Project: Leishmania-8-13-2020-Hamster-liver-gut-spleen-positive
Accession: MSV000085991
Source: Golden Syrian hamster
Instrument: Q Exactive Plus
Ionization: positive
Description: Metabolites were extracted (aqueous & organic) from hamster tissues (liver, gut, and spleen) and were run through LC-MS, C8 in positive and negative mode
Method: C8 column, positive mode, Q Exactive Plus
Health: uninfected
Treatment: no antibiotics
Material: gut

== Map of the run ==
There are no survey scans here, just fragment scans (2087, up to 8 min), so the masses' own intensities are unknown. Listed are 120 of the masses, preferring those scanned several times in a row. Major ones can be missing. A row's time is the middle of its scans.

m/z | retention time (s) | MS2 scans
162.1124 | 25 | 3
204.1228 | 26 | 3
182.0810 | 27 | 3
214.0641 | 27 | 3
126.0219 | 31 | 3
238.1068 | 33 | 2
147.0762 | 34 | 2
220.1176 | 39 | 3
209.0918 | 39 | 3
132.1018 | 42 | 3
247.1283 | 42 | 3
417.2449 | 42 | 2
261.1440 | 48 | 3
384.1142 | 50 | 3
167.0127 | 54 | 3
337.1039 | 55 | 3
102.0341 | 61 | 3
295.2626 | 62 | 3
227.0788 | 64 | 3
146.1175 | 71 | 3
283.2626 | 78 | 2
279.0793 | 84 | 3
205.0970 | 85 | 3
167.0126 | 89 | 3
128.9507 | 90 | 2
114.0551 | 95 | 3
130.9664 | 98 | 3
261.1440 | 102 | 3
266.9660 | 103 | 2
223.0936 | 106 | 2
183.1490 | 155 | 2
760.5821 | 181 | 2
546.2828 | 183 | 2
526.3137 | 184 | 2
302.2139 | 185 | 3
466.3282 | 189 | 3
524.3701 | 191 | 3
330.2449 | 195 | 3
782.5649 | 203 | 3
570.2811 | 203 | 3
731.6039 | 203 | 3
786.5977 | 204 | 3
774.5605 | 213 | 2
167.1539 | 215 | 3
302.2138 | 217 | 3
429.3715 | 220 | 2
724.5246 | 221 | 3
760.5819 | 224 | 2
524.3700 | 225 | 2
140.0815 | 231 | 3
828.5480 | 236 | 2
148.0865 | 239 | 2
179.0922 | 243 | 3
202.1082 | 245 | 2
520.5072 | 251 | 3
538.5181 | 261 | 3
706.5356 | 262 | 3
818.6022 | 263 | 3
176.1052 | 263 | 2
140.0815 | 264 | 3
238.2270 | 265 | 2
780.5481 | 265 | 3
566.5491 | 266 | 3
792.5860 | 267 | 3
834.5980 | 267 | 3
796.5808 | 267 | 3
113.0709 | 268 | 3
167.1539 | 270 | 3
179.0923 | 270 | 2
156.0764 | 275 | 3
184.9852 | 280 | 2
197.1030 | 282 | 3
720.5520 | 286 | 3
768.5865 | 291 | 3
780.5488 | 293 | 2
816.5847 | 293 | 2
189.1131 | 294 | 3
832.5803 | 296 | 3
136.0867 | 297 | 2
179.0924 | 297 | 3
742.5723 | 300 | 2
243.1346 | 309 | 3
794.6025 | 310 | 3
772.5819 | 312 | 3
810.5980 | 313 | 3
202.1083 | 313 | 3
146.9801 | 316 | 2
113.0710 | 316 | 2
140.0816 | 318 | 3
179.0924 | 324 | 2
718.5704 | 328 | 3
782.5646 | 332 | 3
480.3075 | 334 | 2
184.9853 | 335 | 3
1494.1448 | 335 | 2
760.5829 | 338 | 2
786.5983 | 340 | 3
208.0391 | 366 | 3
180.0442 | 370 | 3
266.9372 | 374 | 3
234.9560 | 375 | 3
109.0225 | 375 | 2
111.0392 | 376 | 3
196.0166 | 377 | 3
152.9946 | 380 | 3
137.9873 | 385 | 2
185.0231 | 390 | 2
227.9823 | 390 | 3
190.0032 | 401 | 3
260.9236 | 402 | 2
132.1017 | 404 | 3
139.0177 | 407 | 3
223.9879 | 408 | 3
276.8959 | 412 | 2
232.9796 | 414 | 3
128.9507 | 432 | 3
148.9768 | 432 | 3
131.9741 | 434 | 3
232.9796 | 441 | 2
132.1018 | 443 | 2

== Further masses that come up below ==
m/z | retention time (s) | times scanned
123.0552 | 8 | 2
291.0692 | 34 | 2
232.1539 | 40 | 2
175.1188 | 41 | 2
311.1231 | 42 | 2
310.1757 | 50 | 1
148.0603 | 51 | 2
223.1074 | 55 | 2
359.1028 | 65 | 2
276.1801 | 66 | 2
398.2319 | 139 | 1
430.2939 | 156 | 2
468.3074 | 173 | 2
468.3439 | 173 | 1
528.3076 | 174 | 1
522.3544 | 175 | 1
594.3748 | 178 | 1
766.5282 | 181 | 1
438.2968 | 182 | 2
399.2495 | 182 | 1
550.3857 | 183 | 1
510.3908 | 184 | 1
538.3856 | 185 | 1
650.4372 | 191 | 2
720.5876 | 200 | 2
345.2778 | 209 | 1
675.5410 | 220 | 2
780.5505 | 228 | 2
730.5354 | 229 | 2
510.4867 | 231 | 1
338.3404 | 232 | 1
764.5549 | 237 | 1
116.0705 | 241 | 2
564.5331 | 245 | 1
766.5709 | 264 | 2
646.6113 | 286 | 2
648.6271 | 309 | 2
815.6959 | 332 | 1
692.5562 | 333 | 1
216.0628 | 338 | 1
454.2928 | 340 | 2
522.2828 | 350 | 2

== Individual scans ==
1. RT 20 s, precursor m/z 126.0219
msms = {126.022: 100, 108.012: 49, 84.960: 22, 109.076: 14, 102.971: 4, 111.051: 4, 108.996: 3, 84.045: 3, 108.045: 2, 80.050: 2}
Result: Taurine, NCCS(=O)(=O)O; C2H7NO3S, [M+H]+. No standard was run. Estimated probability 0.97. Class: Organic sulfonic acids and derivatives.
Peaks: 108.012 = C2H6NO2S+ | 108.996 = C2H5O3S+ | 126.022 = C2H8NO3S+ (precursor)
Chance of each structure for C2H7NO3S [M+H]+: 0.97 Taurine, NCCS(=O)(=O)O | 0.03 not listed

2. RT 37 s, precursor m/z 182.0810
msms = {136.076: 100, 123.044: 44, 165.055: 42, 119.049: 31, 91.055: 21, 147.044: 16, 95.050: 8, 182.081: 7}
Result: [M+H]+, C9H11NO3, NC(Cc1ccc(O)cc1)C(=O)O, Tyrosine [level 2] Regioisomers cannot be ruled out by MS2. Compound class: Carboxylic acids and derivatives.
Peaks: 91.055 = C7H7+ | 95.050 = C6H7O+ | 119.049 = C8H7O+ | 123.044 = C7H7O2+ | 136.076 = C8H10NO+ | 147.044 = C9H7O2+ | 165.055 = C9H9O3+ | 182.081 = C9H12NO3+ (precursor)

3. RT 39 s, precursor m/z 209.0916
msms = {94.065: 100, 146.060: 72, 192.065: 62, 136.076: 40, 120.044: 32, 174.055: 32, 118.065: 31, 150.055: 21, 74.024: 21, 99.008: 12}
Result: Neutral formula C10H12N2O3 ([M+H]+); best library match Kynurenine, SMILES Nc1ccccc1C(=O)CC(N)C(=O)O. (Organic oxygen compounds > Organooxygen compounds).
Peaks: 74.024 = C2H4NO2+ | 94.065 = C6H8N+ (*c1ccccc1N) | 99.008 = C4H3O3+ | 118.065 = C8H8N+ | 120.044 = C7H6NO+ (*C(=O)c1ccccc1N) | 136.076 = C8H10NO+ (*CC(=O)c1ccccc1N) | 146.060 = C9H8NO+ | 150.055 = C8H8NO2+ | 174.055 = C10H8NO2+ | 192.065 = C10H10NO3+

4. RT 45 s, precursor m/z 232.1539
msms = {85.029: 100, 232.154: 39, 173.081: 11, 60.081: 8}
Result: Lipid CAR 4:0 (C11H22NO4, [M]+), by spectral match. Class: acylcarnitine.
Peaks: 60.081 = C3H10N+ | 85.029 = C4H5O2+ | 173.081 = C8H13O4+ | 232.154 = C11H22NO4+ (precursor)

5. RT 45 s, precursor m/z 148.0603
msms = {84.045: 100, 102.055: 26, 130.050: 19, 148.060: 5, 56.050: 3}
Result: Level 2: glutamic acid | C5H9NO4 | [M+H]+ | C(=O)(O)C(N)CCC(=O)O A positional isomer or stereoisomer could give the same spectrum. Compound class: Organic acids and derivatives > Carboxylic acids and derivatives.
Peaks: 56.050 = C3H6N+ | 84.045 = C4H6NO+ | 102.055 = C4H8NO2+ | 130.050 = C5H8NO3+ | 148.060 = C5H10NO4+ (precursor)

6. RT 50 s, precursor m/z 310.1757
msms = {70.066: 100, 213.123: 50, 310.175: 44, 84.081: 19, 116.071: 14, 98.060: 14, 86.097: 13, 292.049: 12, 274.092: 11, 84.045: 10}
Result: Likely Pro-Pro-Pro, O=C(O)C1CCCN1C(=O)C1CCCN1C(=O)C1CCCN1 or a close isomer (C15H23N3O4, [M+H]+). Estimated probability 0.77. Class: Polypeptides.
Peaks: 70.066 = C4H8N+ | 84.045 = C4H6NO+ | 84.081 = C5H10N+ | 86.097 = C5H12N+ | 98.060 = C5H8NO+ | 116.071 = C5H10NO2+ | 213.123 = C10H17N2O3+ | 310.175 = C15H24N3O4+ (precursor)

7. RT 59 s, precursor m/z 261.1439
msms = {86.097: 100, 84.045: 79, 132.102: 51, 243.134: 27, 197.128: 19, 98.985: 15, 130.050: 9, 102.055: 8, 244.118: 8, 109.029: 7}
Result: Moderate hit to gamma-Glutamylleucine, CC(C)CC(NC(=O)CCC(N)C(=O)O)C(=O)O; C11H20N2O5 as [M+H]+. The formula is firmer than the structure. Compound class: Organic acids and derivatives > Carboxylic acids and derivatives.
Peaks: 84.045 = C4H6NO+ | 86.097 = C5H12N+ | 102.055 = C4H8NO2+ | 130.050 = C5H8NO3+ | 132.102 = C6H14NO2+ | 243.134 = C11H19N2O4+ | 244.118 = C11H18NO5+

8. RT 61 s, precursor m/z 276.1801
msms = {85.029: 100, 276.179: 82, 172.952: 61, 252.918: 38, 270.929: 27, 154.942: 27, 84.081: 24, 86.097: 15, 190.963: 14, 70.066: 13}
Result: Lipid: CAR 6:0;O (C13H25NO5, [M+H]+). Only the carbons, unsaturation and extra oxygens of the chain are known.
Peaks: 70.066 = C4H8N+ | 84.081 = C5H10N+ | 85.029 = C4H5O2+ | 86.097 = C5H12N+ | 276.179 = C13H26NO5+ (precursor)

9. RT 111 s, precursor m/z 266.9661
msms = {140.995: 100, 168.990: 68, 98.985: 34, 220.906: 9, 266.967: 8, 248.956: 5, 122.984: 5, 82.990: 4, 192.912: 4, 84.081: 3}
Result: Tentatively 2,3-Bisphosphoglyceric acid, O=C(O)C(COP(=O)(O)O)OP(=O)(O)O or a related isomer (C3H8O10P2, [M+H]+). Estimated probability 0.63. Class: Organic phosphonic acids and derivatives.
Peaks: 98.985 = H4O4P+ | 122.984 = C2H4O4P+ | 140.995 = C2H6O5P+ | 168.990 = C3H6O6P+ | 248.956 = C3H7O9P2+ | 266.967 = C3H9O10P2+ (precursor)
Chance of each structure for C3H8O10P2 [M+H]+: 0.48 2,3-Bisphosphoglyceric acid, O=C(O)C(COP(=O)(O)O)OP(=O)(O)O | 0.09 1,3-Bisphosphoglyceric acid, O=C(OP(=O)(O)O)C(O)COP(=O)(O)O | 0.03 (1,2-dihydroxy-3-oxo-3-phosphonooxypropyl)phosphonic acid, O=C(OP(=O)(O)O)C(O)C(O)P(=O)(O)O | 0.40 not listed

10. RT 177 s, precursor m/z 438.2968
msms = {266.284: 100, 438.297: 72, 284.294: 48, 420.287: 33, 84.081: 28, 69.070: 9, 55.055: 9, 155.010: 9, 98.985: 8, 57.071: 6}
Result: Tentative: LPE O-16:1 (C21H44NO6P, [M+H]+). The chain is known only by its carbons and double bonds. Compound class: ether lysophosphatidylethanolamine.
Peaks: 84.081 = C5H10N+ | 98.985 = H4O4P+ | 155.010 = C3H8O5P+ | 266.284 = C18H36N+ | 284.294 = C18H38NO+ | 420.287 = C21H43NO5P+ | 438.297 = C21H45NO6P+ (precursor)

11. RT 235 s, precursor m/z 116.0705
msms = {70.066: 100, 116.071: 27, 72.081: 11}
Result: Likely Proline, O=C(O)C1CCCN1 (C5H9NO2, [M+H]+). Estimated probability 0.81. Class: Carboxylic acids and derivatives.
Peaks: 70.066 = C4H8N+ pyrrolinium (proline/pyrrolidine immonium) | 72.081 = C4H10N+ | 116.071 = C5H10NO2+ (precursor)
Chance of each structure for C5H9NO2 [M+H]+: 0.81 Proline, O=C(O)C1CCCN1 | 0.19 not listed

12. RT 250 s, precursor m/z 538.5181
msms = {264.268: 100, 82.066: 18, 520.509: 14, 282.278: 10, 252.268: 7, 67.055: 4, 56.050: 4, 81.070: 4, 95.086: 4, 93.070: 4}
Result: Fragments are those of a ceramide. Mass fits Cer 18:1;O2/16:0, C34H67NO3, as [M+H]+. Double-bond positions are not determined.
Peaks: 67.055 = C5H7+ | 82.066 = C5H8N+ | 264.268 = C18H34N+ | 520.509 = C34H66NO2+

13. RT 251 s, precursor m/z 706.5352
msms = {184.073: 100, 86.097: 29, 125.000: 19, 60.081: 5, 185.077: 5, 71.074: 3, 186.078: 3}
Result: Fragments are those of a phosphatidylcholine. Mass fits PC 30:0, C38H76NO8P, as [M+H]+. Sum composition; the individual chains are not resolved.
Peaks: 60.081 = C3H10N+ | 86.097 = C5H12N+ | 125.000 = C2H6O4P+ | 184.073 = C5H15NO4P+

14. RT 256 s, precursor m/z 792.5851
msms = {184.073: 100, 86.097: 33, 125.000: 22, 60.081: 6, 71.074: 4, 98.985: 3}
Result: ether phosphatidylcholine; PC O-38:6; C46H82NO7P; [M+H]+.
Peaks: 60.081 = C3H10N+ | 86.097 = C5H12N+ | 125.000 = C2H6O4P+ | 184.073 = C5H15NO4P+

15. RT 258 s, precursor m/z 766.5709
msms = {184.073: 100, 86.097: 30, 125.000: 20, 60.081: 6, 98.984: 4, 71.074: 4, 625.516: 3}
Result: Level 3: PC O-36:5 | C44H80NO7P | [M+H]+.
Peaks: 60.081 = C3H10N+ | 86.097 = C5H12N+ | 125.000 = C2H6O4P+ | 184.073 = C5H15NO4P+

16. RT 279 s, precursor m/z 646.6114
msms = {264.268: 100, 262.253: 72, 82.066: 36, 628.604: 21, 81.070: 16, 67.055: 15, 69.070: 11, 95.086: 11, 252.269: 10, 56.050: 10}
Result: [M+H]+ of Cer 42:3;O2, C42H79NO3 (rule-based lipid annotation).
Peaks: 56.050 = C3H6N+ | 67.055 = C5H7+ | 69.070 = C5H9+ | 81.070 = C6H9+ | 82.066 = C5H8N+ | 95.086 = C7H11+ | 252.269 = C17H34N+ | 262.253 = C18H32N+ | 264.268 = C18H34N+ | 628.604 = C42H78NO2+

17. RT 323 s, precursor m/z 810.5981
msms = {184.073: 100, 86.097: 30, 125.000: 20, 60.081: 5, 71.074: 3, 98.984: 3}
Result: phosphatidylcholine; PC 38:4; C46H84NO8P; [M+H]+.
Peaks: 60.081 = C3H10N+ | 86.097 = C5H12N+ | 125.000 = C2H6O4P+ | 184.073 = C5H15NO4P+

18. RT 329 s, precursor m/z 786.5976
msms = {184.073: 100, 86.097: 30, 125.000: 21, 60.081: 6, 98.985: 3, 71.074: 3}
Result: PC 36:2, C44H84NO8P, [M+H]+; phosphatidylcholine by its class-specific fragments. Only the total of carbons and double bonds is known.
Peaks: 60.081 = C3H10N+ | 86.097 = C5H12N+ | 125.000 = C2H6O4P+ | 184.073 = C5H15NO4P+

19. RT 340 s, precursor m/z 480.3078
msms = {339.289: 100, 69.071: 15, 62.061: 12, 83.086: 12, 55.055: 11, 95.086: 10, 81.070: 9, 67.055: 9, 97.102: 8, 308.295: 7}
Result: Lipid: LPE 18:1 (C23H46NO7P, [M+H]+). Double-bond position and branching are not determined.
Peaks: 55.055 = C4H7+ | 62.061 = C2H8NO+ | 67.055 = C5H7+ | 69.071 = C5H9+ | 81.070 = C6H9+ | 83.086 = C6H11+ | 95.086 = C7H11+ | 97.102 = C7H13+ | 308.295 = C20H38NO+ | 339.289 = C21H39O3+

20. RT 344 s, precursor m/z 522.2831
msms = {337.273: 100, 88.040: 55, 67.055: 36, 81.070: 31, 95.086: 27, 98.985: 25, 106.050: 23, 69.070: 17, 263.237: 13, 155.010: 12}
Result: A weak lead: LPS 18:2, C24H44NO9P, [M+H]+. Estimated probability 0.53.
Peaks: 67.055 = C5H7+ | 69.070 = C5H9+ | 81.070 = C6H9+ | 88.040 = C3H6NO2+ | 95.086 = C7H11+ | 98.985 = H4O4P+ | 106.050 = C3H8NO3+ | 155.010 = C3H8O5P+ | 263.237 = C18H31O+ | 337.273 = C21H37O3+

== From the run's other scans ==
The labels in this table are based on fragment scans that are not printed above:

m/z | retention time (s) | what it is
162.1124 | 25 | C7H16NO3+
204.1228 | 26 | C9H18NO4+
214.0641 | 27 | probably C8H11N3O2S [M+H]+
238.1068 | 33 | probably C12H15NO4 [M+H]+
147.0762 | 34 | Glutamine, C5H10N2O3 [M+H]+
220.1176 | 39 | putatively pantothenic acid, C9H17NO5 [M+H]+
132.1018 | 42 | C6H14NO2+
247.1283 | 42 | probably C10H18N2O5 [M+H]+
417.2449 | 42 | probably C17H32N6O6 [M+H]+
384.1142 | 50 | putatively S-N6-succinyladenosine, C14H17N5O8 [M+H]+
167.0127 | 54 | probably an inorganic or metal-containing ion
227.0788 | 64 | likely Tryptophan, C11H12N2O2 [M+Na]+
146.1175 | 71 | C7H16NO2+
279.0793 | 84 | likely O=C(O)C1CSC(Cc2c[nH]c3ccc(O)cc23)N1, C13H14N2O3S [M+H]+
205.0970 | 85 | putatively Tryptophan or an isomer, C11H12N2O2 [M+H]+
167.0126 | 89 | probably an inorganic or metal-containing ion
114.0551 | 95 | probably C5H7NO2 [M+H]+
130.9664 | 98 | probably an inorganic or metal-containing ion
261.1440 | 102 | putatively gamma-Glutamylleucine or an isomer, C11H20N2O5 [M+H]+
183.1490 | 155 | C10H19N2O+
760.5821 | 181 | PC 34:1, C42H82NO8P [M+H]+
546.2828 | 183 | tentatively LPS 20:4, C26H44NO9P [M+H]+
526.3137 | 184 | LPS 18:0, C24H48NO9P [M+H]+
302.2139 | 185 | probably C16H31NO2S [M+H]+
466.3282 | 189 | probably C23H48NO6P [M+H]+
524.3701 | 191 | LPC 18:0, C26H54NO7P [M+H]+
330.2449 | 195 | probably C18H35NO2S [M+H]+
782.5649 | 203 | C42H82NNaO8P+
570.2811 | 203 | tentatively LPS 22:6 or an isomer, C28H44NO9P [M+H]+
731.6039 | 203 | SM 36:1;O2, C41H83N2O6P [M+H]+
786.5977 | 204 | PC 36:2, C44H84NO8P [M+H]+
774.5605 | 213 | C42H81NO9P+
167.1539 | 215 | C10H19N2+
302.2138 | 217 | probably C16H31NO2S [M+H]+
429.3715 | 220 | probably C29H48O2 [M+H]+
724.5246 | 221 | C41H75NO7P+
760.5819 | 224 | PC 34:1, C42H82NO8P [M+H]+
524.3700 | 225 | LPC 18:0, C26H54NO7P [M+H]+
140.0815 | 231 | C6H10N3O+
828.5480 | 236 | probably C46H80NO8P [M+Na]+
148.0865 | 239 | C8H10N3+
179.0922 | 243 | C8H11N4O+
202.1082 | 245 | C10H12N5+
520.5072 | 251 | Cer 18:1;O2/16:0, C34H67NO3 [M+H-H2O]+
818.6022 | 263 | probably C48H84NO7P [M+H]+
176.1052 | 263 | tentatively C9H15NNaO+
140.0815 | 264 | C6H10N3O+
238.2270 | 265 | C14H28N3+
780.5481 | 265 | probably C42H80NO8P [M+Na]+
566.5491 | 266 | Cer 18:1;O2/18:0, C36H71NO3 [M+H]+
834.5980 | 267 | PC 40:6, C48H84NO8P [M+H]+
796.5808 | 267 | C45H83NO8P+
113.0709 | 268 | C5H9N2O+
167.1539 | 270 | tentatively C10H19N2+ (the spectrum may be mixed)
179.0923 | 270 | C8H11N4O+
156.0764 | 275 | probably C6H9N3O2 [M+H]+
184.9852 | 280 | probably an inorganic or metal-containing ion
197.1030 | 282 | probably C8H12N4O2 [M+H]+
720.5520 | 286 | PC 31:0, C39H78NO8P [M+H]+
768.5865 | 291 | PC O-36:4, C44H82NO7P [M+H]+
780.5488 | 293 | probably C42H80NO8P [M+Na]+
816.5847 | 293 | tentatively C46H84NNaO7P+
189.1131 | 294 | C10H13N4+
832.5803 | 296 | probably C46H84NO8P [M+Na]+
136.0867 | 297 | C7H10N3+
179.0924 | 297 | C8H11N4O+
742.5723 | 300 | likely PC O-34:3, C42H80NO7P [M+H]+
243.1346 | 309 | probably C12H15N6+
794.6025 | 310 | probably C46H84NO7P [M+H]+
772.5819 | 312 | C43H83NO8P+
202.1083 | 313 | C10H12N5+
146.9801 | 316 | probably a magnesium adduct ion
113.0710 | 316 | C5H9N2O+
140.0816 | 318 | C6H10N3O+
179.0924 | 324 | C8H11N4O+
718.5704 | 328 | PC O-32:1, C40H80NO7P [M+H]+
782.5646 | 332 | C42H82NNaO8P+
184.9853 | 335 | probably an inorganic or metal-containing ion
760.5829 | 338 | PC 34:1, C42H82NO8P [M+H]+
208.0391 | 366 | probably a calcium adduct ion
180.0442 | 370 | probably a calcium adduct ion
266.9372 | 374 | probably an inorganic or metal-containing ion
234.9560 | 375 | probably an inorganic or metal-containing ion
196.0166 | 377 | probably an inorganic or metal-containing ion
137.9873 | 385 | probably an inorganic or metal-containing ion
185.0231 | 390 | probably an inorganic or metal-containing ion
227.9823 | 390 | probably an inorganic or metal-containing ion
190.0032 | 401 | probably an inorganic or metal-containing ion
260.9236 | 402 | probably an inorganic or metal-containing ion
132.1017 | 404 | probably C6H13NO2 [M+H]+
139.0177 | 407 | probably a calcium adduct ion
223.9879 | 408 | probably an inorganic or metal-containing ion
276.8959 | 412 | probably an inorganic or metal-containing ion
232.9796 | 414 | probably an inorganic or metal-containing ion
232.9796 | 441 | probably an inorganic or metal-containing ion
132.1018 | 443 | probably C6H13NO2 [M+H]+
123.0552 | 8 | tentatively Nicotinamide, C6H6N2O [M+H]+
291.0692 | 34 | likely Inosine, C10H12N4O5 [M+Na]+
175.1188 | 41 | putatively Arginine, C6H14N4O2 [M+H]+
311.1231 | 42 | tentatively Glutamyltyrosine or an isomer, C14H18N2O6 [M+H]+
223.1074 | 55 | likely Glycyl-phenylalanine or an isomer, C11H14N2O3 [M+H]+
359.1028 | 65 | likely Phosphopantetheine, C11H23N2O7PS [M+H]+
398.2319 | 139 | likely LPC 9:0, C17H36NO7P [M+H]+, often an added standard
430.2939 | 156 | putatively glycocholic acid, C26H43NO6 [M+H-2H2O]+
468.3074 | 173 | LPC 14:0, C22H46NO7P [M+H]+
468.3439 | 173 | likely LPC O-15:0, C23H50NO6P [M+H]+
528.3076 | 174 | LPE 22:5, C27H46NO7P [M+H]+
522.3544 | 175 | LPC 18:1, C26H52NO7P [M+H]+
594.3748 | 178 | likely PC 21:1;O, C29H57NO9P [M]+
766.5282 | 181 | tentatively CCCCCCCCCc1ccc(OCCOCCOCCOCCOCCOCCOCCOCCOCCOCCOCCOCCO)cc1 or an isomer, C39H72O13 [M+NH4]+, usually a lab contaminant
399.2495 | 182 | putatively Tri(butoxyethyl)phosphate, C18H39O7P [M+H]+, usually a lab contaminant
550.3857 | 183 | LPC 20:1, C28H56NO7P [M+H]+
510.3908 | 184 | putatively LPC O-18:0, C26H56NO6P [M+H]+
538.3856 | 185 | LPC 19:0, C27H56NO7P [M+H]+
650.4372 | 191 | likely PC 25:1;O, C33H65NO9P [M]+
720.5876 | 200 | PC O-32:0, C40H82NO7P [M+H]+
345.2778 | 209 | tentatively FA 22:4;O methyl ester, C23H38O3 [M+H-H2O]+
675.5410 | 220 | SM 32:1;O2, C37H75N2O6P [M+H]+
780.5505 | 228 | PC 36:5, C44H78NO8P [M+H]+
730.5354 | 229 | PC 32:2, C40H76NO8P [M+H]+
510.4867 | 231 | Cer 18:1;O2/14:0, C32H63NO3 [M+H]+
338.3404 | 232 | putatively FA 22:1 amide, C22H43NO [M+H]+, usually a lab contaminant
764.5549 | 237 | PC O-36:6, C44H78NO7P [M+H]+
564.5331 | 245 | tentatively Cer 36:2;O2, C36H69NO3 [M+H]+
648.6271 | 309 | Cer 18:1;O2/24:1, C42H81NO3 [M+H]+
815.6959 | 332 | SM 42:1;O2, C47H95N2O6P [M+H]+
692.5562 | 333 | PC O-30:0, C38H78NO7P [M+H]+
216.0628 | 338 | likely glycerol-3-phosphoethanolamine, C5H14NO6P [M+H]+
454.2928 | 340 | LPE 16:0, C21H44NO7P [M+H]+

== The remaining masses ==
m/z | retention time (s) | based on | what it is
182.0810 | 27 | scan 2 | putatively Tyrosine, C9H11NO3 [M+H]+
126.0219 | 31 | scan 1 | Taurine, C2H7NO3S [M+H]+
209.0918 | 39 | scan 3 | putatively Kynurenine, C10H12N2O3 [M+H]+
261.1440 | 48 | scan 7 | tentatively gamma-Glutamylleucine or an isomer, C11H20N2O5 [M+H]+
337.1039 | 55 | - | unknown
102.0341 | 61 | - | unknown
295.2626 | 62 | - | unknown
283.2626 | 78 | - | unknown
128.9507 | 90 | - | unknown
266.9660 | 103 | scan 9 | tentatively 2,3-Bisphosphoglyceric acid or an isomer, C3H8O10P2 [M+H]+
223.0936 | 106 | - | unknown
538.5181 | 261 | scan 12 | Cer 18:1;O2/16:0, C34H67NO3 [M+H]+
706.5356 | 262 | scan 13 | PC 30:0, C38H76NO8P [M+H]+
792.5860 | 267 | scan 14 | PC O-38:6, C46H82NO7P [M+H]+
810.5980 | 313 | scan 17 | PC 38:4, C46H84NO8P [M+H]+
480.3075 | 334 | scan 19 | LPE 18:1, C23H46NO7P [M+H]+
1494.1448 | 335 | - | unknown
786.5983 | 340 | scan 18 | PC 36:2, C44H84NO8P [M+H]+
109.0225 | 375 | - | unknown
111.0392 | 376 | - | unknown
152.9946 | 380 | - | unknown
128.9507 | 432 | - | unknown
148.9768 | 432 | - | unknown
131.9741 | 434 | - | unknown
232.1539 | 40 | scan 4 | putatively CAR 4:0, C11H22NO4 [M]+
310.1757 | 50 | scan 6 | likely Pro-Pro-Pro or an isomer, C15H23N3O4 [M+H]+
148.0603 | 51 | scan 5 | putatively glutamic acid, C5H9NO4 [M+H]+
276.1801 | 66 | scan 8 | CAR 6:0;O, C13H25NO5 [M+H]+
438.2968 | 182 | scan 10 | tentatively LPE O-16:1 or an isomer, C21H44NO6P [M+H]+
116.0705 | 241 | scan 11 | likely Proline, C5H9NO2 [M+H]+
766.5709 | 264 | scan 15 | PC O-36:5, C44H80NO7P [M+H]+
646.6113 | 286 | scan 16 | Cer 42:3;O2, C42H79NO3 [M+H]+
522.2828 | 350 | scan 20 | tentatively LPS 18:2, C24H44NO9P [M+H]+

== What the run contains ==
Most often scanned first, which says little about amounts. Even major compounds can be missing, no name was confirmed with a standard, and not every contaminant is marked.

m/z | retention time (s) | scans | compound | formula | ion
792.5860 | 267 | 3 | PC O-38:6 | C46H82NO7P | [M+H]+
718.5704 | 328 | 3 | PC O-32:1 | C40H80NO7P | [M+H]+
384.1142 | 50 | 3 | putatively S-N6-succinyladenosine | C14H17N5O8 | [M+H]+
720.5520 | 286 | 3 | PC 31:0 | C39H78NO8P | [M+H]+
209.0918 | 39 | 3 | putatively Kynurenine | C10H12N2O3 | [M+H]+
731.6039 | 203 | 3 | SM 36:1;O2 | C41H83N2O6P | [M+H]+
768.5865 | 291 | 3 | PC O-36:4 | C44H82NO7P | [M+H]+
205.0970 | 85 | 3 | putatively Tryptophan or an isomer | C11H12N2O2 | [M+H]+
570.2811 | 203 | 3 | tentatively LPS 22:6 or an isomer | C28H44NO9P | [M+H]+
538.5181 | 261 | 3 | Cer 18:1;O2/16:0 | C34H67NO3 | [M+H]+
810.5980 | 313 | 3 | PC 38:4 | C46H84NO8P | [M+H]+
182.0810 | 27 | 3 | putatively Tyrosine | C9H11NO3 | [M+H]+
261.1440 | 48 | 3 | tentatively gamma-Glutamylleucine or an isomer | C11H20N2O5 | [M+H]+
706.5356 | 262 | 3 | PC 30:0 | C38H76NO8P | [M+H]+
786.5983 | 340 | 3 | PC 36:2 | C44H84NO8P | [M+H]+
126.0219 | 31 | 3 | Taurine | C2H7NO3S | [M+H]+
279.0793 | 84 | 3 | likely O=C(O)C1CSC(Cc2c[nH]c3ccc(O)cc23)N1 | C13H14N2O3S | [M+H]+
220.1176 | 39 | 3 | putatively pantothenic acid | C9H17NO5 | [M+H]+
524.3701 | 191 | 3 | LPC 18:0 | C26H54NO7P | [M+H]+
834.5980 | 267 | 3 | PC 40:6 | C48H84NO8P | [M+H]+
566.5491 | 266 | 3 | Cer 18:1;O2/18:0 | C36H71NO3 | [M+H]+
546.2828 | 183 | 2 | tentatively LPS 20:4 | C26H44NO9P | [M+H]+
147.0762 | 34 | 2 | Glutamine | C5H10N2O3 | [M+H]+
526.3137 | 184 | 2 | LPS 18:0 | C24H48NO9P | [M+H]+
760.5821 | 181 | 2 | PC 34:1 | C42H82NO8P | [M+H]+
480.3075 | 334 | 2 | LPE 18:1 | C23H46NO7P | [M+H]+
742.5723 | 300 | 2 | likely PC O-34:3 | C42H80NO7P | [M+H]+
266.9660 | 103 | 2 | tentatively 2,3-Bisphosphoglyceric acid or an isomer | C3H8O10P2 | [M+H]+
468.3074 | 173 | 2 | LPC 14:0 | C22H46NO7P | [M+H]+
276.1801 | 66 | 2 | CAR 6:0;O | C13H25NO5 | [M+H]+
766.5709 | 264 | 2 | PC O-36:5 | C44H80NO7P | [M+H]+
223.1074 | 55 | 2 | likely Glycyl-phenylalanine or an isomer | C11H14N2O3 | [M+H]+
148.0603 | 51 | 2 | putatively glutamic acid | C5H9NO4 | [M+H]+
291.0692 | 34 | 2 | likely Inosine | C10H12N4O5 | [M+Na]+
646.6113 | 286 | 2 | Cer 42:3;O2 | C42H79NO3 | [M+H]+
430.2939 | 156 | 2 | putatively glycocholic acid | C26H43NO6 | [M+H-2H2O]+
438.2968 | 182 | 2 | tentatively LPE O-16:1 or an isomer | C21H44NO6P | [M+H]+
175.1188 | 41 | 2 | putatively Arginine | C6H14N4O2 | [M+H]+
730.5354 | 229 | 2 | PC 32:2 | C40H76NO8P | [M+H]+
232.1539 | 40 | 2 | putatively CAR 4:0 | C11H22NO4 | [M]+
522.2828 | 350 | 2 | tentatively LPS 18:2 | C24H44NO9P | [M+H]+
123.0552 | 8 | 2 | tentatively Nicotinamide | C6H6N2O | [M+H]+
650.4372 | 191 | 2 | likely PC 25:1;O | C33H65NO9P | [M]+
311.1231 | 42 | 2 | tentatively Glutamyltyrosine or an isomer | C14H18N2O6 | [M+H]+
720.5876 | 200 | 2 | PC O-32:0 | C40H82NO7P | [M+H]+
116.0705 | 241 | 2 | likely Proline | C5H9NO2 | [M+H]+
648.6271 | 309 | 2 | Cer 18:1;O2/24:1 | C42H81NO3 | [M+H]+
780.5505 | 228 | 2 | PC 36:5 | C44H78NO8P | [M+H]+
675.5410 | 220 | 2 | SM 32:1;O2 | C37H75N2O6P | [M+H]+
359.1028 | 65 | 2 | likely Phosphopantetheine | C11H23N2O7PS | [M+H]+
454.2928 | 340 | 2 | LPE 16:0 | C21H44NO7P | [M+H]+
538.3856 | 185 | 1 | LPC 19:0 | C27H56NO7P | [M+H]+
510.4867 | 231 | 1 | Cer 18:1;O2/14:0 | C32H63NO3 | [M+H]+
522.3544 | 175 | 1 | LPC 18:1 | C26H52NO7P | [M+H]+
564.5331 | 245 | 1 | tentatively Cer 36:2;O2 | C36H69NO3 | [M+H]+
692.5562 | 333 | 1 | PC O-30:0 | C38H78NO7P | [M+H]+
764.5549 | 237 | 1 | PC O-36:6 | C44H78NO7P | [M+H]+
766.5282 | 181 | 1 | tentatively CCCCCCCCCc1ccc(OCCOCCOCCOCCOCCOCCOCCOCCOCCOCCOCCOCCO)cc1 or an isomer, usually a lab contaminant | C39H72O13 | [M+NH4]+
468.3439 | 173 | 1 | likely LPC O-15:0 | C23H50NO6P | [M+H]+
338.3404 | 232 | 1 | putatively FA 22:1 amide, usually a lab contaminant | C22H43NO | [M+H]+
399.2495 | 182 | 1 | putatively Tri(butoxyethyl)phosphate, usually a lab contaminant | C18H39O7P | [M+H]+
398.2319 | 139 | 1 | likely LPC 9:0, often an added standard | C17H36NO7P | [M+H]+
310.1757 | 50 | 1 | likely Pro-Pro-Pro or an isomer | C15H23N3O4 | [M+H]+
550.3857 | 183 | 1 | LPC 20:1 | C28H56NO7P | [M+H]+
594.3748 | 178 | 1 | likely PC 21:1;O | C29H57NO9P | [M]+
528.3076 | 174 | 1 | LPE 22:5 | C27H46NO7P | [M+H]+
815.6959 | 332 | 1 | SM 42:1;O2 | C47H95N2O6P | [M+H]+
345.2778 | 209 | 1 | tentatively FA 22:4;O methyl ester | C23H38O3 | [M+H-H2O]+
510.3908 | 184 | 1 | putatively LPC O-18:0 | C26H56NO6P | [M+H]+
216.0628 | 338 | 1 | likely glycerol-3-phosphoethanolamine | C5H14NO6P | [M+H]+